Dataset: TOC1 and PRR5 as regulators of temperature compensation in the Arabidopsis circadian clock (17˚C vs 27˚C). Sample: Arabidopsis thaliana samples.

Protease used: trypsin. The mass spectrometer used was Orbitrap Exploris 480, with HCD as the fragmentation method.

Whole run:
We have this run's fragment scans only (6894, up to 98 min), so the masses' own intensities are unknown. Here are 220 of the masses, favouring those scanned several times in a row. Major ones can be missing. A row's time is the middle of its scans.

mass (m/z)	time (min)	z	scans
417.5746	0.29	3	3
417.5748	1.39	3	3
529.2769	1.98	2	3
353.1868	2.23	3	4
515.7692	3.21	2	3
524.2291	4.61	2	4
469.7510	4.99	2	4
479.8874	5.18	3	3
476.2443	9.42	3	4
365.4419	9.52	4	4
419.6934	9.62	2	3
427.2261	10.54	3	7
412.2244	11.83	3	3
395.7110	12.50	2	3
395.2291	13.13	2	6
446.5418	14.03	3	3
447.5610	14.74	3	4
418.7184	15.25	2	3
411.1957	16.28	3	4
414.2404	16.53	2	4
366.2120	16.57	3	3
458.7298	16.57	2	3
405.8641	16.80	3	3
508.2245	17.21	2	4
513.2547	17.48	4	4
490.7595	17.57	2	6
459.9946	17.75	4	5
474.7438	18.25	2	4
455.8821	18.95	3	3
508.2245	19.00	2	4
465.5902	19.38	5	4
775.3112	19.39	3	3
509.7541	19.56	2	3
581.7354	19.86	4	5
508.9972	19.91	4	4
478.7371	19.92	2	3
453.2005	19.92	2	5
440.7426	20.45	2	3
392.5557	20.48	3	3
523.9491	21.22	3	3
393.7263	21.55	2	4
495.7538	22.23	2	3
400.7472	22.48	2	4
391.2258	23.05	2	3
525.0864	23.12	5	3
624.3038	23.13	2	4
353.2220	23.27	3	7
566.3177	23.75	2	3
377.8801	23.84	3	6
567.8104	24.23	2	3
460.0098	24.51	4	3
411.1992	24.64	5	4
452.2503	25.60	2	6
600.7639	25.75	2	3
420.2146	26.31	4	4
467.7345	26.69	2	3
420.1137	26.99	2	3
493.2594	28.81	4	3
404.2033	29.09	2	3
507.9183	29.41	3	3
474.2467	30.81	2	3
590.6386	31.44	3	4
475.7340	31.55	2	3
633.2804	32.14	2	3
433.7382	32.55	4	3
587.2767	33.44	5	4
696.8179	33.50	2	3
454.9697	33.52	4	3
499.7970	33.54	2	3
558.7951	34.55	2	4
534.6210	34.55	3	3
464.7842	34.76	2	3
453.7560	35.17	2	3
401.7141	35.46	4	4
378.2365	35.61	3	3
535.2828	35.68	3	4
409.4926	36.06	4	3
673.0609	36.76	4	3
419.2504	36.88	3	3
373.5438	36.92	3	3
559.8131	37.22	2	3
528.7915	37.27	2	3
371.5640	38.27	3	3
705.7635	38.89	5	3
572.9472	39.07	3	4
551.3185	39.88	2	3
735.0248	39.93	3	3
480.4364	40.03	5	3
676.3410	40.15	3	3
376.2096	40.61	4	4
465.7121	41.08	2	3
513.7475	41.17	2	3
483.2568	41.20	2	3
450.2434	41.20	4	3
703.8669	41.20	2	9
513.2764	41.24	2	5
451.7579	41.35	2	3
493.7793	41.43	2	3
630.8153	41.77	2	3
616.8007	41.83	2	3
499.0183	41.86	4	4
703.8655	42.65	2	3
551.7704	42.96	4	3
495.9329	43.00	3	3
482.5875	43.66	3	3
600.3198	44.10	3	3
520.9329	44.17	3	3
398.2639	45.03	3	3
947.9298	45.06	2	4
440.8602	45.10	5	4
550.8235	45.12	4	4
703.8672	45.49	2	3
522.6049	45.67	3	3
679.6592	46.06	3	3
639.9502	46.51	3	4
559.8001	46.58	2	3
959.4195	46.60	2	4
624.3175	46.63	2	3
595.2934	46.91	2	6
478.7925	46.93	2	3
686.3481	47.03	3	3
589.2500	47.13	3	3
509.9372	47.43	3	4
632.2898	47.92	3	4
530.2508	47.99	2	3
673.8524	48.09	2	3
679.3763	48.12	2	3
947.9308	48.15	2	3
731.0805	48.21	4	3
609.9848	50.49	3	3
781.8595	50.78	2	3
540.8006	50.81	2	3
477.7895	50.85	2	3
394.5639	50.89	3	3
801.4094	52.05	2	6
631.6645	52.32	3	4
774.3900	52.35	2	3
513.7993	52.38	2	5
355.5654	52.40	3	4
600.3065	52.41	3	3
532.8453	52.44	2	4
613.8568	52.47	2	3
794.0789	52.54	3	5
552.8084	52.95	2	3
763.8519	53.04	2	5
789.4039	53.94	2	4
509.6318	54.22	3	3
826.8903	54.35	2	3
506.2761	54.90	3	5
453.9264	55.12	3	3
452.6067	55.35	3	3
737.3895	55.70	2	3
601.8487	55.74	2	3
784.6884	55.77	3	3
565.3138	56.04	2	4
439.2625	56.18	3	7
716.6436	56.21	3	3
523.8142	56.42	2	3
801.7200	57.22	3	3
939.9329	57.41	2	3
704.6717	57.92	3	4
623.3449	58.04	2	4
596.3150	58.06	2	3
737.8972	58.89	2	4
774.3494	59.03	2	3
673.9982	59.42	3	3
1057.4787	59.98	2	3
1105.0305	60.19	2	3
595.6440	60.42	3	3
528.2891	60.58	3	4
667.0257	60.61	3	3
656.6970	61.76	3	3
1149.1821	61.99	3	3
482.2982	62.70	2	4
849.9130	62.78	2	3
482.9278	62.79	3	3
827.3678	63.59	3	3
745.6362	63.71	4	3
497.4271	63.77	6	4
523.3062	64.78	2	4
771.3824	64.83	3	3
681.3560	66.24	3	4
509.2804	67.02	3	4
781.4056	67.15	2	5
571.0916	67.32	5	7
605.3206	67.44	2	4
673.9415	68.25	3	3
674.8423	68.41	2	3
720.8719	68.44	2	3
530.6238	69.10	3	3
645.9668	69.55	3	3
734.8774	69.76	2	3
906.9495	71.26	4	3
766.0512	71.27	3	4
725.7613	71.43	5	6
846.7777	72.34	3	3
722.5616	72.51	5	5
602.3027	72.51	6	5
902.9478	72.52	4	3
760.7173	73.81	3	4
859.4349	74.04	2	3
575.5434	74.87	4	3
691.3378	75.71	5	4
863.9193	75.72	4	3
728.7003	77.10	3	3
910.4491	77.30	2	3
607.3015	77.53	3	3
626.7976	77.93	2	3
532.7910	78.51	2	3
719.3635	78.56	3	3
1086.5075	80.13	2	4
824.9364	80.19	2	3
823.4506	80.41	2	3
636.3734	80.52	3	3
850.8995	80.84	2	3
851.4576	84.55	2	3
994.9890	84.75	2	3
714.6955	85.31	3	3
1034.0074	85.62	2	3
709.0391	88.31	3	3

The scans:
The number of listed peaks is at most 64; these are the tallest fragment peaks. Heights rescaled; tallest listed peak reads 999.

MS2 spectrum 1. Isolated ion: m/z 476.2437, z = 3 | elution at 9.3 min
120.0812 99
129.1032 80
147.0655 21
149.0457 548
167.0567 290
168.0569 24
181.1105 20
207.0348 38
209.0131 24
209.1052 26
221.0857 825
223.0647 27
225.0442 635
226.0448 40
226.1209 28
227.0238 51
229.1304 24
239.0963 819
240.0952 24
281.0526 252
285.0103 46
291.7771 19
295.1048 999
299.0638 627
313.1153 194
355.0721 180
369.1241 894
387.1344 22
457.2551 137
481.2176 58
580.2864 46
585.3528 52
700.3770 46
Candidates, best first:
1. HAASNVFDKPGQR [0.90]
Source protein: Uncharacterized protein (AXX17_At3g44550, A0A178V8C7)
Explained peaks: 120.0812 immonium F, 181.1105 a2, 209.1052 b2, 229.1304 y4 2+, 457.2551 y4, 481.2176 b5, 580.2864 b6, 585.3528 y5, 700.3770 y6

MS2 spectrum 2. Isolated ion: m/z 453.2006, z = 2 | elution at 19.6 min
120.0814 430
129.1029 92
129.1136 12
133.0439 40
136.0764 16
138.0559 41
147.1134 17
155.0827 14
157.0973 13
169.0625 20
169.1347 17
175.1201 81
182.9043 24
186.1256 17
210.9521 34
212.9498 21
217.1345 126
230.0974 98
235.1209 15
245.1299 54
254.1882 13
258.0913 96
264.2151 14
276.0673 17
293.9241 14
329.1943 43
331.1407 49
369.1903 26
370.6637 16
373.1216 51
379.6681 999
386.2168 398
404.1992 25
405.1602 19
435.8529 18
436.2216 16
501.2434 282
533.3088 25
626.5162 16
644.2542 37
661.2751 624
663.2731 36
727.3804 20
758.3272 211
Candidates, best first:
1. FPC(+57.02)DGPGR [0.99]
Source protein: Photosystem I P700 chlorophyll a apoprotein A1 (psaA, P56766) (or a close relative)
Explained peaks: 120.0814 immonium F, 129.1136 immonium R, 133.0439 immonium C(cam), 155.0827 int. GP, 175.1201 y1, 217.1345 a2, 230.0974 int. PC(+57.02)-CO, 245.1299 b2, 258.0913 int. PC(+57.02), 276.0673 int. C(+57.02)D, 329.1943 y3, 331.1407 y6 2+, 369.1903 y4-NH3, 370.6637 y7-H2O 2+, 373.1216 int. PC(+57.02)D, 379.6681 y7 2+, 386.2168 y4, 405.1602 b3, 501.2434 y5, 644.2542 y6-NH3, 661.2751 y6, 758.3272 y7

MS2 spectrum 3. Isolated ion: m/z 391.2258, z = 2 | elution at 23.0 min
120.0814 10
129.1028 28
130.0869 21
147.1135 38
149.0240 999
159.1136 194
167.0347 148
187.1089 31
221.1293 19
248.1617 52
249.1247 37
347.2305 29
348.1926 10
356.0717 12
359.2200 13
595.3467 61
Candidates, best first:
1. SVTFVTK [0.98]
Source protein: Nitrilase 1 (NIT1, P32961)
Explained peaks: 120.0814 immonium F, 129.1028 y1-H2O, 130.0869 y1-NH3, 147.1135 y1, 159.1136 a2, 187.1089 b2, 248.1617 y2, 347.2305 y3, 348.1926 int. VTF, 595.3467 y5

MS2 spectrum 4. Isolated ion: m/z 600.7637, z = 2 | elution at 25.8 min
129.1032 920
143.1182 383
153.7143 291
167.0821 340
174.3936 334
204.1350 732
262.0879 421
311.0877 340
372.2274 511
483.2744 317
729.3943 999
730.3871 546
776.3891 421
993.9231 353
Candidates, best first:
1. M(+15.99)NYGASLEDGK [0.90]
Source protein: Protein TIME FOR COFFEE (TIC, Q94KE2)
Explained peaks: 129.1032 y1-H2O, 204.1350 y2, 262.0879 b2, 776.3891 y8

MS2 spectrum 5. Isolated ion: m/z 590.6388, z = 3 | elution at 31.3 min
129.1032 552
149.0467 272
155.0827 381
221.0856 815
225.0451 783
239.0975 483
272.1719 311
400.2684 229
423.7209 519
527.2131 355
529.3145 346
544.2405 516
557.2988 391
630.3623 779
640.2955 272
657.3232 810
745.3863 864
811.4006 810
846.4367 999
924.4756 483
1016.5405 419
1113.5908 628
Candidates, best first:
1. KGENDLPGLTDTEKPR [0.99]
Source protein: Small ribosomal subunit protein eS6z (RPS6A, O48549)
Explained peaks: 155.0827 int. PG, 272.1719 y2, 400.2684 y3, 423.7209 y7 2+, 527.2131 b5-NH3, 529.3145 y4, 544.2405 b5, 557.2988 y10 2+, 630.3623 y5, 640.2955 b6-NH3, 657.3232 b6, 745.3863 y6, 811.4006 b8, 846.4367 y7, 924.4756 b9, 1016.5405 y9, 1113.5908 y10

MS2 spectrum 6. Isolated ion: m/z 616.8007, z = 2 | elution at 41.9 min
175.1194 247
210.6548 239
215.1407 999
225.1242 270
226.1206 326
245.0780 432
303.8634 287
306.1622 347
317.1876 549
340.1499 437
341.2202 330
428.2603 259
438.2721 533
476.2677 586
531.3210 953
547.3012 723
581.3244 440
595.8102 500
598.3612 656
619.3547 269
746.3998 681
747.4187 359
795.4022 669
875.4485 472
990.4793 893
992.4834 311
Candidates, best first:
1. ELDEQAAAVMR [0.99]
Source protein: AT4g32260/F10M6_100 (PDE334, Q42139)
Explained peaks: 175.1194 y1, 215.1407 a2, 225.1242 b2-H2O, 245.0780 int. DE, 306.1622 y2, 340.1499 b3-H2O, 476.2677 y4, 547.3012 y5, 746.3998 y7, 875.4485 y8, 990.4793 y9

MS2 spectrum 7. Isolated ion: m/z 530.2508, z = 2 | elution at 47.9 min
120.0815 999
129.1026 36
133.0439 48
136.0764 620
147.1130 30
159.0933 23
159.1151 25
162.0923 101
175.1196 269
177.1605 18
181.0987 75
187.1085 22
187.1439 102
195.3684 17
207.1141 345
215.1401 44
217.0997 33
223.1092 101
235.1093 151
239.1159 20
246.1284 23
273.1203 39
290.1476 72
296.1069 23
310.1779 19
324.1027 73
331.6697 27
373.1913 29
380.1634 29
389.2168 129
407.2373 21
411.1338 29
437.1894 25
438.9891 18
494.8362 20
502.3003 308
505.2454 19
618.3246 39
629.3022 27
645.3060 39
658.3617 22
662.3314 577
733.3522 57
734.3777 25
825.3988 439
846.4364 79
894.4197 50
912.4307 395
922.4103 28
Candidates, best first:
1. FSYC(+57.02)LVDR [0.99]
Source protein: Aspartyl protease family protein 2 (APF2, Q9LNJ3) (or a close relative)
Explained peaks: 120.0815 immonium F, 133.0439 immonium C(cam), 136.0764 immonium Y, 175.1196 y1, 207.1141 a2, 217.0997 b2-H2O, 235.1093 b2, 273.1203 y2-NH3, 290.1476 y2, 296.1069 int. YC(+57.02)-CO, 324.1027 int. YC(+57.02), 331.6697 y5 2+, 373.1913 int. C(+57.02)LV, 380.1634 b3-H2O, 389.2168 y3, 411.1338 int. SYC(+57.02), 437.1894 int. YC(+57.02)L, 502.3003 y4, 645.3060 y5-NH3, 662.3314 y5, 825.3988 y6, 894.4197 y7-H2O, 912.4307 y7

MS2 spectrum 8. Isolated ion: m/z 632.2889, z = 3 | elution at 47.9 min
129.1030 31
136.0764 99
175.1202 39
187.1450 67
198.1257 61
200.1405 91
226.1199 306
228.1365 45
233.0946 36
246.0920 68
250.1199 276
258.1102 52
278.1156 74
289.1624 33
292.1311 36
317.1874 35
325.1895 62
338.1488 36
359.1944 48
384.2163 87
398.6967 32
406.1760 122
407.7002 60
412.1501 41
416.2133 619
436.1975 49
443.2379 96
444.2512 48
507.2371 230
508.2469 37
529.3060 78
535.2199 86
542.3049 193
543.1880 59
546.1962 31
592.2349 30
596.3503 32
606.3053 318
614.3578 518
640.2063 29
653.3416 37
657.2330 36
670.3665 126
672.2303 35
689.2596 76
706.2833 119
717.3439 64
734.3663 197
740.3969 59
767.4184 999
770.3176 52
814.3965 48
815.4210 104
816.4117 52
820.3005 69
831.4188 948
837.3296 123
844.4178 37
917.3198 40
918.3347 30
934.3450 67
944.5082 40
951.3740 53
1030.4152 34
Candidates, best first:
1. NYQEGNMNIPQVAM(+15.99)NR [0.99]
Source protein: Two-component response regulator-like APRR1 (APRR1, Q9LKL2)
Explained peaks: 136.0764 immonium Y, 175.1202 y1, 198.1257 int. PQ-CO, 200.1405 int. NI-CO, 226.1199 int. PQ, 228.1365 int. NI, 246.0920 int. NM, 250.1199 a2, 258.1102 int. QE, 278.1156 b2, 289.1624 y2, 292.1311 int. YQ, 325.1895 int. NIP, 384.2163 y7-CH4SO 2+, 406.1760 b3, 407.7002 y7-NH3 2+, 416.2133 y7 2+, 436.1975 y3, 443.2379 y4-CH4SO, 507.2371 y4, 535.2199 b4, 542.3049 y5-CH4SO, 592.2349 b5, 606.3053 y5, 670.3665 y6-CH4SO, 689.2596 b6-NH3, 706.2833 b6, 717.3439 y6-NH3, 734.3663 y6, 767.4184 y7-CH4SO, 814.3965 y7-NH3, 820.3005 b7-NH3, 831.4188 y7, 837.3296 b7, 934.3450 b8-NH3, 944.5082 y8, 951.3740 b8

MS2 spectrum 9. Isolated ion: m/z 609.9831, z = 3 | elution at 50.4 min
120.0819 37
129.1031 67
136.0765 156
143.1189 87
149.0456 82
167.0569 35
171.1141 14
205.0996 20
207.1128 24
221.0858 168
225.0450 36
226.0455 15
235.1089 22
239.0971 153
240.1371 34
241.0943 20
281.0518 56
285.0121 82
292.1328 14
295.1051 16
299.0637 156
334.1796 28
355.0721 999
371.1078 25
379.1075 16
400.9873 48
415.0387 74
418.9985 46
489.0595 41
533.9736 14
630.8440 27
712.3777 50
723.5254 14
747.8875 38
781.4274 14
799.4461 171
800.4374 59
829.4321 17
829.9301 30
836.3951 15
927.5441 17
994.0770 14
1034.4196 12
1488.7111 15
Candidates, best first:
1. GIYAYGFEKPSAIQQR [0.90]
Source protein: Eukaryotic initiation factor 4A-1 (EIF4A1, P41376) (or a close relative)
Explained peaks: 120.0819 immonium F, 136.0765 immonium Y, 143.1189 a2, 171.1141 b2, 292.1328 int. AYG, 334.1796 b3, 630.8440 y11 2+, 712.3777 y12 2+, 747.8875 y13 2+, 781.4274 y7-H2O, 799.4461 y7, 829.4321 y14 2+, 829.9301 y14 2+ isotope, 927.5441 y8

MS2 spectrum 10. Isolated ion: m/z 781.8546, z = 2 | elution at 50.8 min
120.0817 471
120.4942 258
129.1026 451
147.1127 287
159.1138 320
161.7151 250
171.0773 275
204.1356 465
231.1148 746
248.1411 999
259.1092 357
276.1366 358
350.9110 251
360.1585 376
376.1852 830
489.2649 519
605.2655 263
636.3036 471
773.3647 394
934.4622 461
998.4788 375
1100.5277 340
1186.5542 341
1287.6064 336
Candidates, best first:
1. QFTSTGSAFM(+15.99)IGDGK [0.90]
Source protein: Protease Do-like 2, chloroplastic (DEGP2, O82261)
Explained peaks: 120.0817 immonium F, 129.1026 y1-H2O, 147.1127 y1, 204.1356 y2, 248.1411 a2, 259.1092 b2-NH3, 276.1366 b2, 360.1585 b3-NH3, 376.1852 y4, 489.2649 y5, 605.2655 b6-NH3, 636.3036 y6, 773.3647 p-NH3 2+, 998.4788 y10, 1186.5542 y12, 1287.6064 y13

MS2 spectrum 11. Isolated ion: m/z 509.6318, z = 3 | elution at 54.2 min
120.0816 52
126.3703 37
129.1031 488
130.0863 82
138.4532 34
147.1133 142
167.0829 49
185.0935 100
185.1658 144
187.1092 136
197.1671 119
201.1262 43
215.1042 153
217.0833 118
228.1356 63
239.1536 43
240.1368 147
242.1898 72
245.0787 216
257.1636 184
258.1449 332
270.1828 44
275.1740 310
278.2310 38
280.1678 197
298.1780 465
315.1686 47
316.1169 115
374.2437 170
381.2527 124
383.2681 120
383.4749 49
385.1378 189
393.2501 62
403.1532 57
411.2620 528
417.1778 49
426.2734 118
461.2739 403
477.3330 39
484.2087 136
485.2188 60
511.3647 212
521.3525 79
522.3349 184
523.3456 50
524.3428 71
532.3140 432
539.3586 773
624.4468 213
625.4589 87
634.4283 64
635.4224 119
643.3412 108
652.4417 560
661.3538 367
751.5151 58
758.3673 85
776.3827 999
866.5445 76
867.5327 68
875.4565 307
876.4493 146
Candidates, best first:
1. KLPSILVDEASVQK [0.99]
Source protein: Proteasome subunit alpha type-2-A (PAB1, O23708) (or a close relative)
Explained peaks: 129.1031 y1-H2O, 130.0863 y1-NH3, 147.1133 y1, 167.0829 int. PS-H2O, 185.0935 int. PS, 187.1092 int. SV, 201.1262 int. SI, 215.1042 int. VD, 217.0833 int. DE-CO, 228.1356 int. VQ, 242.1898 b2, 245.0787 int. DE, 257.1636 y2-H2O, 258.1449 y2-NH3, 270.1828 b5 2+, 275.1740 y2, 280.1678 int. LPS-H2O, 298.1780 int. LPS, 315.1686 int. SVQ, 316.1169 int. DEA, 374.2437 y3, 411.2620 int. LPSI, 426.2734 b4, 461.2739 y4, 511.3647 a5, 521.3525 b5-H2O, 522.3349 b5-NH3, 532.3140 y5, 539.3586 b5, 624.4468 a6, 634.4283 b6-H2O, 635.4224 b6-NH3, 643.3412 y6-H2O, 652.4417 b6, 661.3538 y6, 751.5151 b7, 758.3673 y7-H2O, 776.3827 y7, 866.5445 b8, 875.4565 y8

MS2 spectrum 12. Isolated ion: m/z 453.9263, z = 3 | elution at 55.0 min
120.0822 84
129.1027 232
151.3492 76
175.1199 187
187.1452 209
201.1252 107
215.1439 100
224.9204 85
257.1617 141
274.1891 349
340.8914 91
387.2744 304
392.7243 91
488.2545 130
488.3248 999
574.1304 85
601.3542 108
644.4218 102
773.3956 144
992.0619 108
Candidates, best first:
1. KVEMLDGVTIVR [0.99]
Source protein: Large ribosomal subunit protein uL6z/uL6y (RPL9B, P49209)
Explained peaks: 175.1199 y1, 201.1252 int. VT, 257.1617 y2-NH3, 274.1891 y2, 387.2744 y3, 488.2545 b4, 488.3248 y4, 601.3542 b5, 644.4218 y6, 773.3956 b7

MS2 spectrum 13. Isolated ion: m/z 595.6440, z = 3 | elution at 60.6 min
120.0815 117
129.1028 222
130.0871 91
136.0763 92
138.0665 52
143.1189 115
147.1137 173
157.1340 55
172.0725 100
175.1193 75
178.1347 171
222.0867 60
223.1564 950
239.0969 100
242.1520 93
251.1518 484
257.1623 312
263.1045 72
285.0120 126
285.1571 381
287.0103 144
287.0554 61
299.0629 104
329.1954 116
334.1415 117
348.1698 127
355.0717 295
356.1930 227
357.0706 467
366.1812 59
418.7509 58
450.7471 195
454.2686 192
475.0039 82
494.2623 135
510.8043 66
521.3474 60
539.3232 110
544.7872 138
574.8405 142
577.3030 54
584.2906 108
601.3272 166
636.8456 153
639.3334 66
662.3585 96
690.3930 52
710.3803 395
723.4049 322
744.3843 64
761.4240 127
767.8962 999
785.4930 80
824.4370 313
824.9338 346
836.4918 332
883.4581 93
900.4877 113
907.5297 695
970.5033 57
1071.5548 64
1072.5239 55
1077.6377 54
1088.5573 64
Candidates, best first:
1. HIDFALTSPFGGGRPGR [0.99]
Source protein: Small ribosomal subunit protein uS4z (RPS9B, Q9LXG1)
Explained peaks: 120.0815 immonium F, 172.0725 int. GGG, 175.1193 y1, 223.1564 a2, 251.1518 b2, 263.1045 int. DF, 329.1954 y3, 334.1415 int. DFA, 348.1698 b3-H2O, 366.1812 b3, 450.7471 y9 2+, 494.2623 y10 2+, 544.7872 y11 2+, 584.2906 b5, 601.3272 y12 2+, 636.8456 y13 2+, 639.3334 y7-NH3, 710.3803 y14 2+, 767.8962 y15 2+, 824.4370 y16 2+, 824.9338 y16 2+ isotope, 883.4581 y9-NH3, 900.4877 y9, 970.5033 y10-NH3, 1071.5548 y11-NH3, 1088.5573 y11

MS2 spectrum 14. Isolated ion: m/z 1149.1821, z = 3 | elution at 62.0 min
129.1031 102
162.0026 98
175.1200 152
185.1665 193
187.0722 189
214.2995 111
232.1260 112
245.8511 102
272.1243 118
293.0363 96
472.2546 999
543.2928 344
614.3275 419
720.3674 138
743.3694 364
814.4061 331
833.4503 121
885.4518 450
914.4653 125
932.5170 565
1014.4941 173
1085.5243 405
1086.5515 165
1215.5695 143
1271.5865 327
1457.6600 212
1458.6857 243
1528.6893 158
Candidates, best first:
1. VIDTFEKVPEEEEGEGEAGEGEAEAAEAAPAER [0.90]
Source protein: Proteasome subunit alpha type-1-A (PAF1, P34066)
Explained peaks: 175.1200 y1, 185.1665 a2, 187.0722 int. EG, 272.1243 int. AEA, 472.2546 y4, 543.2928 y5, 614.3275 y6, 743.3694 y7, 814.4061 y8, 833.4503 b7, 885.4518 y9, 932.5170 b8, 1014.4941 y10, 1085.5243 y11, 1271.5865 y13, 1457.6600 y15, 1528.6893 y16

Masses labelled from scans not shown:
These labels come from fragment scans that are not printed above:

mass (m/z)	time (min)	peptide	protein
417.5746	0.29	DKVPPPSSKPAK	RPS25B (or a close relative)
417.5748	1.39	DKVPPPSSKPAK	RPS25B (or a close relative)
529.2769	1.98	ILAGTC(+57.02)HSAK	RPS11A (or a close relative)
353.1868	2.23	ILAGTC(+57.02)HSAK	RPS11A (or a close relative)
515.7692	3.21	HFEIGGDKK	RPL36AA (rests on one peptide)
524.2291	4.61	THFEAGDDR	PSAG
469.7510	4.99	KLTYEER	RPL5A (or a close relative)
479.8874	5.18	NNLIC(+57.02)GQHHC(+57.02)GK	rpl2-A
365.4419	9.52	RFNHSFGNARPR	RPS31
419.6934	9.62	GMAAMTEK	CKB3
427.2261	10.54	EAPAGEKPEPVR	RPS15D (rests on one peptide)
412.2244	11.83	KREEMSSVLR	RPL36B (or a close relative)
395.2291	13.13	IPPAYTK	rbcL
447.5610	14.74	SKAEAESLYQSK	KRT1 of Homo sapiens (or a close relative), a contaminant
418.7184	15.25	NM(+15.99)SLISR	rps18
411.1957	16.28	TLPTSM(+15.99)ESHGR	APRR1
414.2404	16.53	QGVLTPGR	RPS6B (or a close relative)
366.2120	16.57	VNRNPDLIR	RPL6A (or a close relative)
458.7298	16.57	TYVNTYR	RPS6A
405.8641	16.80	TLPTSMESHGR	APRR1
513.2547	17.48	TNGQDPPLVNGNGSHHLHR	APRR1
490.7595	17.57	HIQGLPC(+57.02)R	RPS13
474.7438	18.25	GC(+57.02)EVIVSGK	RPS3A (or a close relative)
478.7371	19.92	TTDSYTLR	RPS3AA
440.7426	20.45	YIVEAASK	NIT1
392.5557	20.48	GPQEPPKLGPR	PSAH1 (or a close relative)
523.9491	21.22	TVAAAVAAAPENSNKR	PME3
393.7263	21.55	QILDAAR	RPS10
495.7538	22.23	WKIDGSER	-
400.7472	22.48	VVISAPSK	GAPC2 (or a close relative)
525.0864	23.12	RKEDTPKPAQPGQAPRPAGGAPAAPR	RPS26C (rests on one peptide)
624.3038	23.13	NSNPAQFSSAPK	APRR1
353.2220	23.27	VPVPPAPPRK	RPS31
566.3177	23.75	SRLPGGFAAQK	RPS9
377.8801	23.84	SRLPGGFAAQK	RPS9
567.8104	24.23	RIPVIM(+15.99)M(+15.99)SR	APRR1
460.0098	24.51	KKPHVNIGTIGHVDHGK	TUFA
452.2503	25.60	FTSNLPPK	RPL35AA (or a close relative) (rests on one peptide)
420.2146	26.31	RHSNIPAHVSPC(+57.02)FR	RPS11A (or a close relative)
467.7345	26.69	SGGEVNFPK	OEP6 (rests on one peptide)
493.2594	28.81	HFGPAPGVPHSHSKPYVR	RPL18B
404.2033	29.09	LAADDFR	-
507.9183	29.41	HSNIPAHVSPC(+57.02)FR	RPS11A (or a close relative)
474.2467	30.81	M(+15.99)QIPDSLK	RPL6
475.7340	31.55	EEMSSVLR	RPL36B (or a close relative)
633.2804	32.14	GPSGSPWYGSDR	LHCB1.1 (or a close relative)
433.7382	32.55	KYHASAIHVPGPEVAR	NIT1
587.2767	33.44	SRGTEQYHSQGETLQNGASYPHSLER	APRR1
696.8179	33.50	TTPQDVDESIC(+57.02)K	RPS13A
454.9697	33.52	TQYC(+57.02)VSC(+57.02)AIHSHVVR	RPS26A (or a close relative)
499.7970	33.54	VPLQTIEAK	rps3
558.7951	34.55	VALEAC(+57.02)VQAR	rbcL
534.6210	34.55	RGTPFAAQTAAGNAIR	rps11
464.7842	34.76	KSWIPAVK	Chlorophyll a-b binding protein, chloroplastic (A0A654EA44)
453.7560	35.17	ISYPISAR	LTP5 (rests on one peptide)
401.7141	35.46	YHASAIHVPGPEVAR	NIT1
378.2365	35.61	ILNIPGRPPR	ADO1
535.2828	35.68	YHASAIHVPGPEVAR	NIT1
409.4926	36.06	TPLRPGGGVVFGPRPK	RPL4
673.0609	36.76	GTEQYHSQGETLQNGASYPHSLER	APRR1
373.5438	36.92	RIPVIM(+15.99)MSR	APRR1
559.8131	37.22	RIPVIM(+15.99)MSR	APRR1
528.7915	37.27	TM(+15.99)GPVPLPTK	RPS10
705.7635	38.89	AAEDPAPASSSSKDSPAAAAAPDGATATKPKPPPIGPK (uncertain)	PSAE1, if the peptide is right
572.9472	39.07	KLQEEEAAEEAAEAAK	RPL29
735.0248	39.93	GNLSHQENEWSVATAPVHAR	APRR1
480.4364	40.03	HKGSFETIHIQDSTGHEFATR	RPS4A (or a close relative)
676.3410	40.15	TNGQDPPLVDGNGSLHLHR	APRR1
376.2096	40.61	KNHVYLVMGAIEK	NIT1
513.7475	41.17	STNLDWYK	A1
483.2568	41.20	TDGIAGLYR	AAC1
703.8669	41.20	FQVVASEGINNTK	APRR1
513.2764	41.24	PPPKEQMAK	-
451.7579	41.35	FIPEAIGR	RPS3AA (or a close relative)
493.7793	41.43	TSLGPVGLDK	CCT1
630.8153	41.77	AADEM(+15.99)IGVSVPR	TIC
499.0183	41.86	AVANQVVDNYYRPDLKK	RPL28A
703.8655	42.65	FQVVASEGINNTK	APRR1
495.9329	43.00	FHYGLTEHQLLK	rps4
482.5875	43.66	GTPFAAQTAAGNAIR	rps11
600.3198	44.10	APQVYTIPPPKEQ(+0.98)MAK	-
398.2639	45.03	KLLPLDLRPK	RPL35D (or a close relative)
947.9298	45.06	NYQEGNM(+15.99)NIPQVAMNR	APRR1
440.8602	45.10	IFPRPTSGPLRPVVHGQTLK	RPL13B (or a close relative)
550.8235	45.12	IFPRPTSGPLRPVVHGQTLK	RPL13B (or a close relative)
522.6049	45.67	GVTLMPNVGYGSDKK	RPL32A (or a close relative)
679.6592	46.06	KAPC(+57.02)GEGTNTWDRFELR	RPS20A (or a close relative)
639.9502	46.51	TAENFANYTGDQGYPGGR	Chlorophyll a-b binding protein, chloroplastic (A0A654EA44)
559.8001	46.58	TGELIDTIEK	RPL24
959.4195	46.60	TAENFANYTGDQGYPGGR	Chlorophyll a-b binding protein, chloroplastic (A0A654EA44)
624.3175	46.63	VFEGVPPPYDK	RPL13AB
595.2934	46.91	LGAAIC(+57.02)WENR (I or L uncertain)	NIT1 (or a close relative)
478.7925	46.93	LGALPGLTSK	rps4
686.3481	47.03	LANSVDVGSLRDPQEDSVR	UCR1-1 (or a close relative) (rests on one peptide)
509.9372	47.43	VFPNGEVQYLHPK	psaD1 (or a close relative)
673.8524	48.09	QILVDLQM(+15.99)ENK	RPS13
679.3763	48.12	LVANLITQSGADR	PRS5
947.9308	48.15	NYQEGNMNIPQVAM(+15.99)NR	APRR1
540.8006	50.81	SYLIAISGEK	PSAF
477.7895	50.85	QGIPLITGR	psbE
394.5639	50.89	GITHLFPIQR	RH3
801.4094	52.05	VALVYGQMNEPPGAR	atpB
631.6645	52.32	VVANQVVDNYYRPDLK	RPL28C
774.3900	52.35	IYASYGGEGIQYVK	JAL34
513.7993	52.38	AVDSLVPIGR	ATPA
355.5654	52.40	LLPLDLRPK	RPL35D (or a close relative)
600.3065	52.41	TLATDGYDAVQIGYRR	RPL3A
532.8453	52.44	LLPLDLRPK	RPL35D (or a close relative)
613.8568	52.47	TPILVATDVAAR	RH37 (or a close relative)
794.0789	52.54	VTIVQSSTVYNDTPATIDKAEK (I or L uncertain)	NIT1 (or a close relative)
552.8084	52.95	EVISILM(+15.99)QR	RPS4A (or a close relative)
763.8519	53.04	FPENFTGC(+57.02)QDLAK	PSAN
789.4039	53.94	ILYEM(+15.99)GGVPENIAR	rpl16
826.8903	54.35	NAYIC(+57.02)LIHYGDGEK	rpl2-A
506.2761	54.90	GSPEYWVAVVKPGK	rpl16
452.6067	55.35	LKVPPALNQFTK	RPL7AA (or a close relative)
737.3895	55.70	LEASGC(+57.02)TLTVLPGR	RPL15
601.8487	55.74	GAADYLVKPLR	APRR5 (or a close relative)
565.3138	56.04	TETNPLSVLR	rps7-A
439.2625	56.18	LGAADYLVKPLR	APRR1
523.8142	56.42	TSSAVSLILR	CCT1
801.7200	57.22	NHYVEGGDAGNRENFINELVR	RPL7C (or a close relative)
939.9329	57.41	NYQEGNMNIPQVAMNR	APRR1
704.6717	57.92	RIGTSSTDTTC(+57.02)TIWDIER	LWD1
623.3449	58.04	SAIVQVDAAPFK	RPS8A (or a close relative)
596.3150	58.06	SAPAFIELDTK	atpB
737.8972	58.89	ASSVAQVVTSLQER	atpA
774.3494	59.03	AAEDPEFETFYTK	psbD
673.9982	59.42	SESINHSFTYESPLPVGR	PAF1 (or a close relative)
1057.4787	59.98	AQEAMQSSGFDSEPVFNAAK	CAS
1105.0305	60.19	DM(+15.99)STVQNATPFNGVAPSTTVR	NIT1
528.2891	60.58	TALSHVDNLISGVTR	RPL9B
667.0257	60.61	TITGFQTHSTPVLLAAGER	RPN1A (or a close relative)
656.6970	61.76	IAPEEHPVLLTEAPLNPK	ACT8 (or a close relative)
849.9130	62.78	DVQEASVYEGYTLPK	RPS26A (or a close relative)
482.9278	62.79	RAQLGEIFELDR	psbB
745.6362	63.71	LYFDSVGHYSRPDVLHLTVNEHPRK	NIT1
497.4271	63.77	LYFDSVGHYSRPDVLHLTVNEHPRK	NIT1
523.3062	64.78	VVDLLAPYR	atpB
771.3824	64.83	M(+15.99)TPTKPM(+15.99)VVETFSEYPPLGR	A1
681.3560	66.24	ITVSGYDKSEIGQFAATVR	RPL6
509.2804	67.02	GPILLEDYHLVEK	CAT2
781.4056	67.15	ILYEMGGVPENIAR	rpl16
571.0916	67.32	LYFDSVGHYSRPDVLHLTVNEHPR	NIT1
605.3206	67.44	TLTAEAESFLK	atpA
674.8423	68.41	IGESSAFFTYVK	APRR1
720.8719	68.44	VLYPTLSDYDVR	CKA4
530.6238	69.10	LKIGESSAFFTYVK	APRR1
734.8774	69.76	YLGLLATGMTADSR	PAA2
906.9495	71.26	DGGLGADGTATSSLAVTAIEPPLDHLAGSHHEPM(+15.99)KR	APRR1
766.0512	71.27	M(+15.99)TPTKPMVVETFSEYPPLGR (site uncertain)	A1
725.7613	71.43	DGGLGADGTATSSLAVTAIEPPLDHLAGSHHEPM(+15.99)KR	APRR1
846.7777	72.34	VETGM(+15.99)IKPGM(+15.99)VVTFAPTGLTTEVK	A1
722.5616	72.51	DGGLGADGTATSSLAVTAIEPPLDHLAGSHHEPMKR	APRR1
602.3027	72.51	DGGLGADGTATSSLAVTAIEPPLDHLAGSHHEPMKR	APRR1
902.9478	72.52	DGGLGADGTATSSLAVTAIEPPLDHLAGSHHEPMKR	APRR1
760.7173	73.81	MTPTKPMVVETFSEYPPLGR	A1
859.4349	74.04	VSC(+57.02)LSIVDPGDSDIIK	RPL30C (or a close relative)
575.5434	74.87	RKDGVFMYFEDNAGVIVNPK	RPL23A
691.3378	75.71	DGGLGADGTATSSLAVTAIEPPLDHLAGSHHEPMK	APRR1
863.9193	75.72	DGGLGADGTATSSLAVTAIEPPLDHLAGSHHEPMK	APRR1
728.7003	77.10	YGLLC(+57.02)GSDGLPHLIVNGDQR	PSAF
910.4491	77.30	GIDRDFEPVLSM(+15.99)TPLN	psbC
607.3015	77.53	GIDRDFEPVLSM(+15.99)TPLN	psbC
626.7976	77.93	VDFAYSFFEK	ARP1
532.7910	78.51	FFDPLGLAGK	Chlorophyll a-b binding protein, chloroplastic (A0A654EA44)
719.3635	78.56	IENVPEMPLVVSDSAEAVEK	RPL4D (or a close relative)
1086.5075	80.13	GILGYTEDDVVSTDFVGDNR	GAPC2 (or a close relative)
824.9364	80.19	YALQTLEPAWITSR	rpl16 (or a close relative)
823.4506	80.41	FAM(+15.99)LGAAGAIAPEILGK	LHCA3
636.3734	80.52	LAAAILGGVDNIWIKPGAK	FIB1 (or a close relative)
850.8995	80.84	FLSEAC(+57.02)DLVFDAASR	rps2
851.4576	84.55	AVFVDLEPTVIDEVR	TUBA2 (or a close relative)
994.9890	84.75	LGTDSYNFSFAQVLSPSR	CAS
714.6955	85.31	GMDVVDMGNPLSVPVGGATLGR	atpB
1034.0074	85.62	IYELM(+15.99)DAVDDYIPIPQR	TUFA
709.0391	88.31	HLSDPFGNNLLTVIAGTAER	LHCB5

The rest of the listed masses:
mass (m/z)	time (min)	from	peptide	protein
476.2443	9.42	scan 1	HAASNVFDKPGQR	Uncharacterized protein (A0A178V8C7)
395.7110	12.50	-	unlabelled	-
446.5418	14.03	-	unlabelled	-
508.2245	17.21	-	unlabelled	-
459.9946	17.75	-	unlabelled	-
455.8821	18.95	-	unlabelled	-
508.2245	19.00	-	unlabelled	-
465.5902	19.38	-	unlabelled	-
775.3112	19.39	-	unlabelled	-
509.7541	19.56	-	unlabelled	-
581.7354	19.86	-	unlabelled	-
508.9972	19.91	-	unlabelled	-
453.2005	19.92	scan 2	FPC(+57.02)DGPGR	psaA (or a close relative)
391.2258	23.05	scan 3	SVTFVTK	NIT1
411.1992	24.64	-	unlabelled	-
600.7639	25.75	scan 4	M(+15.99)NYGASLEDGK	TIC
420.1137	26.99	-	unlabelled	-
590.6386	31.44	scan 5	KGENDLPGLTDTEKPR	RPS6A
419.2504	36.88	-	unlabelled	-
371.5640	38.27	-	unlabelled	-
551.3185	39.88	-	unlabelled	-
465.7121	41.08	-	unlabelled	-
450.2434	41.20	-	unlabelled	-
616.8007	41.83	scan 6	ELDEQAAAVMR	PDE334
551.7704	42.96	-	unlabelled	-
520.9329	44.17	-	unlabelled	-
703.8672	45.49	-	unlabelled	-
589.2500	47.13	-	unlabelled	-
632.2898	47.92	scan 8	NYQEGNMNIPQVAM(+15.99)NR	APRR1
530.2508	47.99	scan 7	FSYC(+57.02)LVDR	APF2 (or a close relative)
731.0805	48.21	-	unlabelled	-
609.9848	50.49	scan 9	GIYAYGFEKPSAIQQR	EIF4A1 (or a close relative)
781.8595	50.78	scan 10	QFTSTGSAFM(+15.99)IGDGK	DEGP2
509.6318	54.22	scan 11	KLPSILVDEASVQK	PAB1 (or a close relative)
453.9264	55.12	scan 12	KVEMLDGVTIVR	RPL9B
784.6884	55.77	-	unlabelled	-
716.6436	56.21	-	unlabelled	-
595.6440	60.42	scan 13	HIDFALTSPFGGGRPGR	RPS9B
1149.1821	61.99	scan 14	VIDTFEKVPEEEEGEGEAGEGEAEAAEAAPAER	PAF1
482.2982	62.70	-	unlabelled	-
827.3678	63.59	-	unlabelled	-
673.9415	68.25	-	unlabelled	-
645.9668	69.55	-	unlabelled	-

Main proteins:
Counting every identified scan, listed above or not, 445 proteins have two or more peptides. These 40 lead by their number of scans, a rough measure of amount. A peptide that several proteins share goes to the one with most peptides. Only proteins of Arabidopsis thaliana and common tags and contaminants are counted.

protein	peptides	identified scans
Two-component response regulator-like APRR1 (APRR1, Q9LKL2)	32	163
Nitrilase 1 (NIT1, P32961)	26	90
ATP synthase subunit beta, chloroplastic (atpB, P19366)	24	52
Ubiquitin-ribosomal protein eS31y fusion protein (RPS27AB, P59232) (or a close relative)	7	50
Ribulose bisphosphate carboxylase large chain (rbcL, O03042)	22	48
Glyceraldehyde-3-phosphate dehydrogenase GAPC2, cytosolic (GAPC2, Q9FX54)	20	47
Protein TIME FOR COFFEE (TIC, Q94KE2)	31	45
Heat shock 70 kDa protein 1 (HSP70-1, P22953)	26	43
Elongation factor 1-alpha 1 (A1, P0DH99)	13	35
Chaperonin CPN60, mitochondrial (CPN60, P29197)	24	32
Large ribosomal subunit protein uL4y (RPL4D, P49691)	18	32
Uncharacterized protein (AXX17_At3g44550, A0A178V8C7)	24	31
Ribulose bisphosphate carboxylase/oxygenase activase, chloroplastic (RCA, P10896)	18	31
Protein MODIFIER OF SNC1 1 (MOS1, Q9SB63)	23	30
Elongation factor Tu, chloroplastic (TUFA, P17745)	15	30
DEAD-box ATP-dependent RNA helicase 3, chloroplastic (RH3, Q8L7S8)	20	25
Large ribosomal subunit protein uL2cz/uL2cy (rpl2-A, P56791)	10	24
ATP synthase subunit alpha, chloroplastic (atpA, P56757)	12	23
Small ribosomal subunit protein uS11z (RPS14A, Q9SIH0)	11	23
Small ribosomal subunit protein uS17z (RPS11A, P16181)	10	23
Small ribosomal subunit protein uS4c (rps4, P56799)	9	23
Casein kinase II subunit alpha-1 (CKA1, Q08467)	15	22
Large ribosomal subunit protein uL3z (ARP1, P17094)	15	22
Large ribosomal subunit protein uL6z/uL6y (RPL9B, P49209)	10	22
Large ribosomal subunit protein uL14x/uL14z/uL14y (RPL23A, P49690)	10	22
Small ribosomal subunit protein eS4z (RPS4A, Q93VH9) (or a close relative)	12	21
Small ribosomal subunit protein eS8z (RPS8A, Q93VG5)	12	21
Chlorophyll a-b binding protein 2, chloroplastic (LHCB1.1, P0CJ48) (or a close relative)	11	21
Small ribosomal subunit protein uS13c (RPS13, P42732)	8	21
Large ribosomal subunit protein uL6c (RPL6, O23049)	10	20
Glyceraldehyde-3-phosphate dehydrogenase GAPA1, chloroplastic (GAPA1, P25856)	13	19
Large ribosomal subunit protein uL15c (RPL15, P25873)	12	19
Tubulin beta-3 chain (TUBB3, Q9ASR0)	12	19
Large ribosomal subunit protein uL16c (rpl16, P56793)	5	19
Beta-glucosidase 23 (BGLU23, Q9SR37)	12	18
Small ribosomal subunit protein eS1z (RPS3AA, Q9CAV0)	11	18
Adagio protein 1 (ADO1, Q94BT6)	14	17
Small ribosomal subunit protein uS2c (rps2, P56797)	10	17
Photosystem II CP43 reaction center protein (psbC, P56778)	6	17
Protease Do-like 2, chloroplastic (DEGP2, O82261)	12	16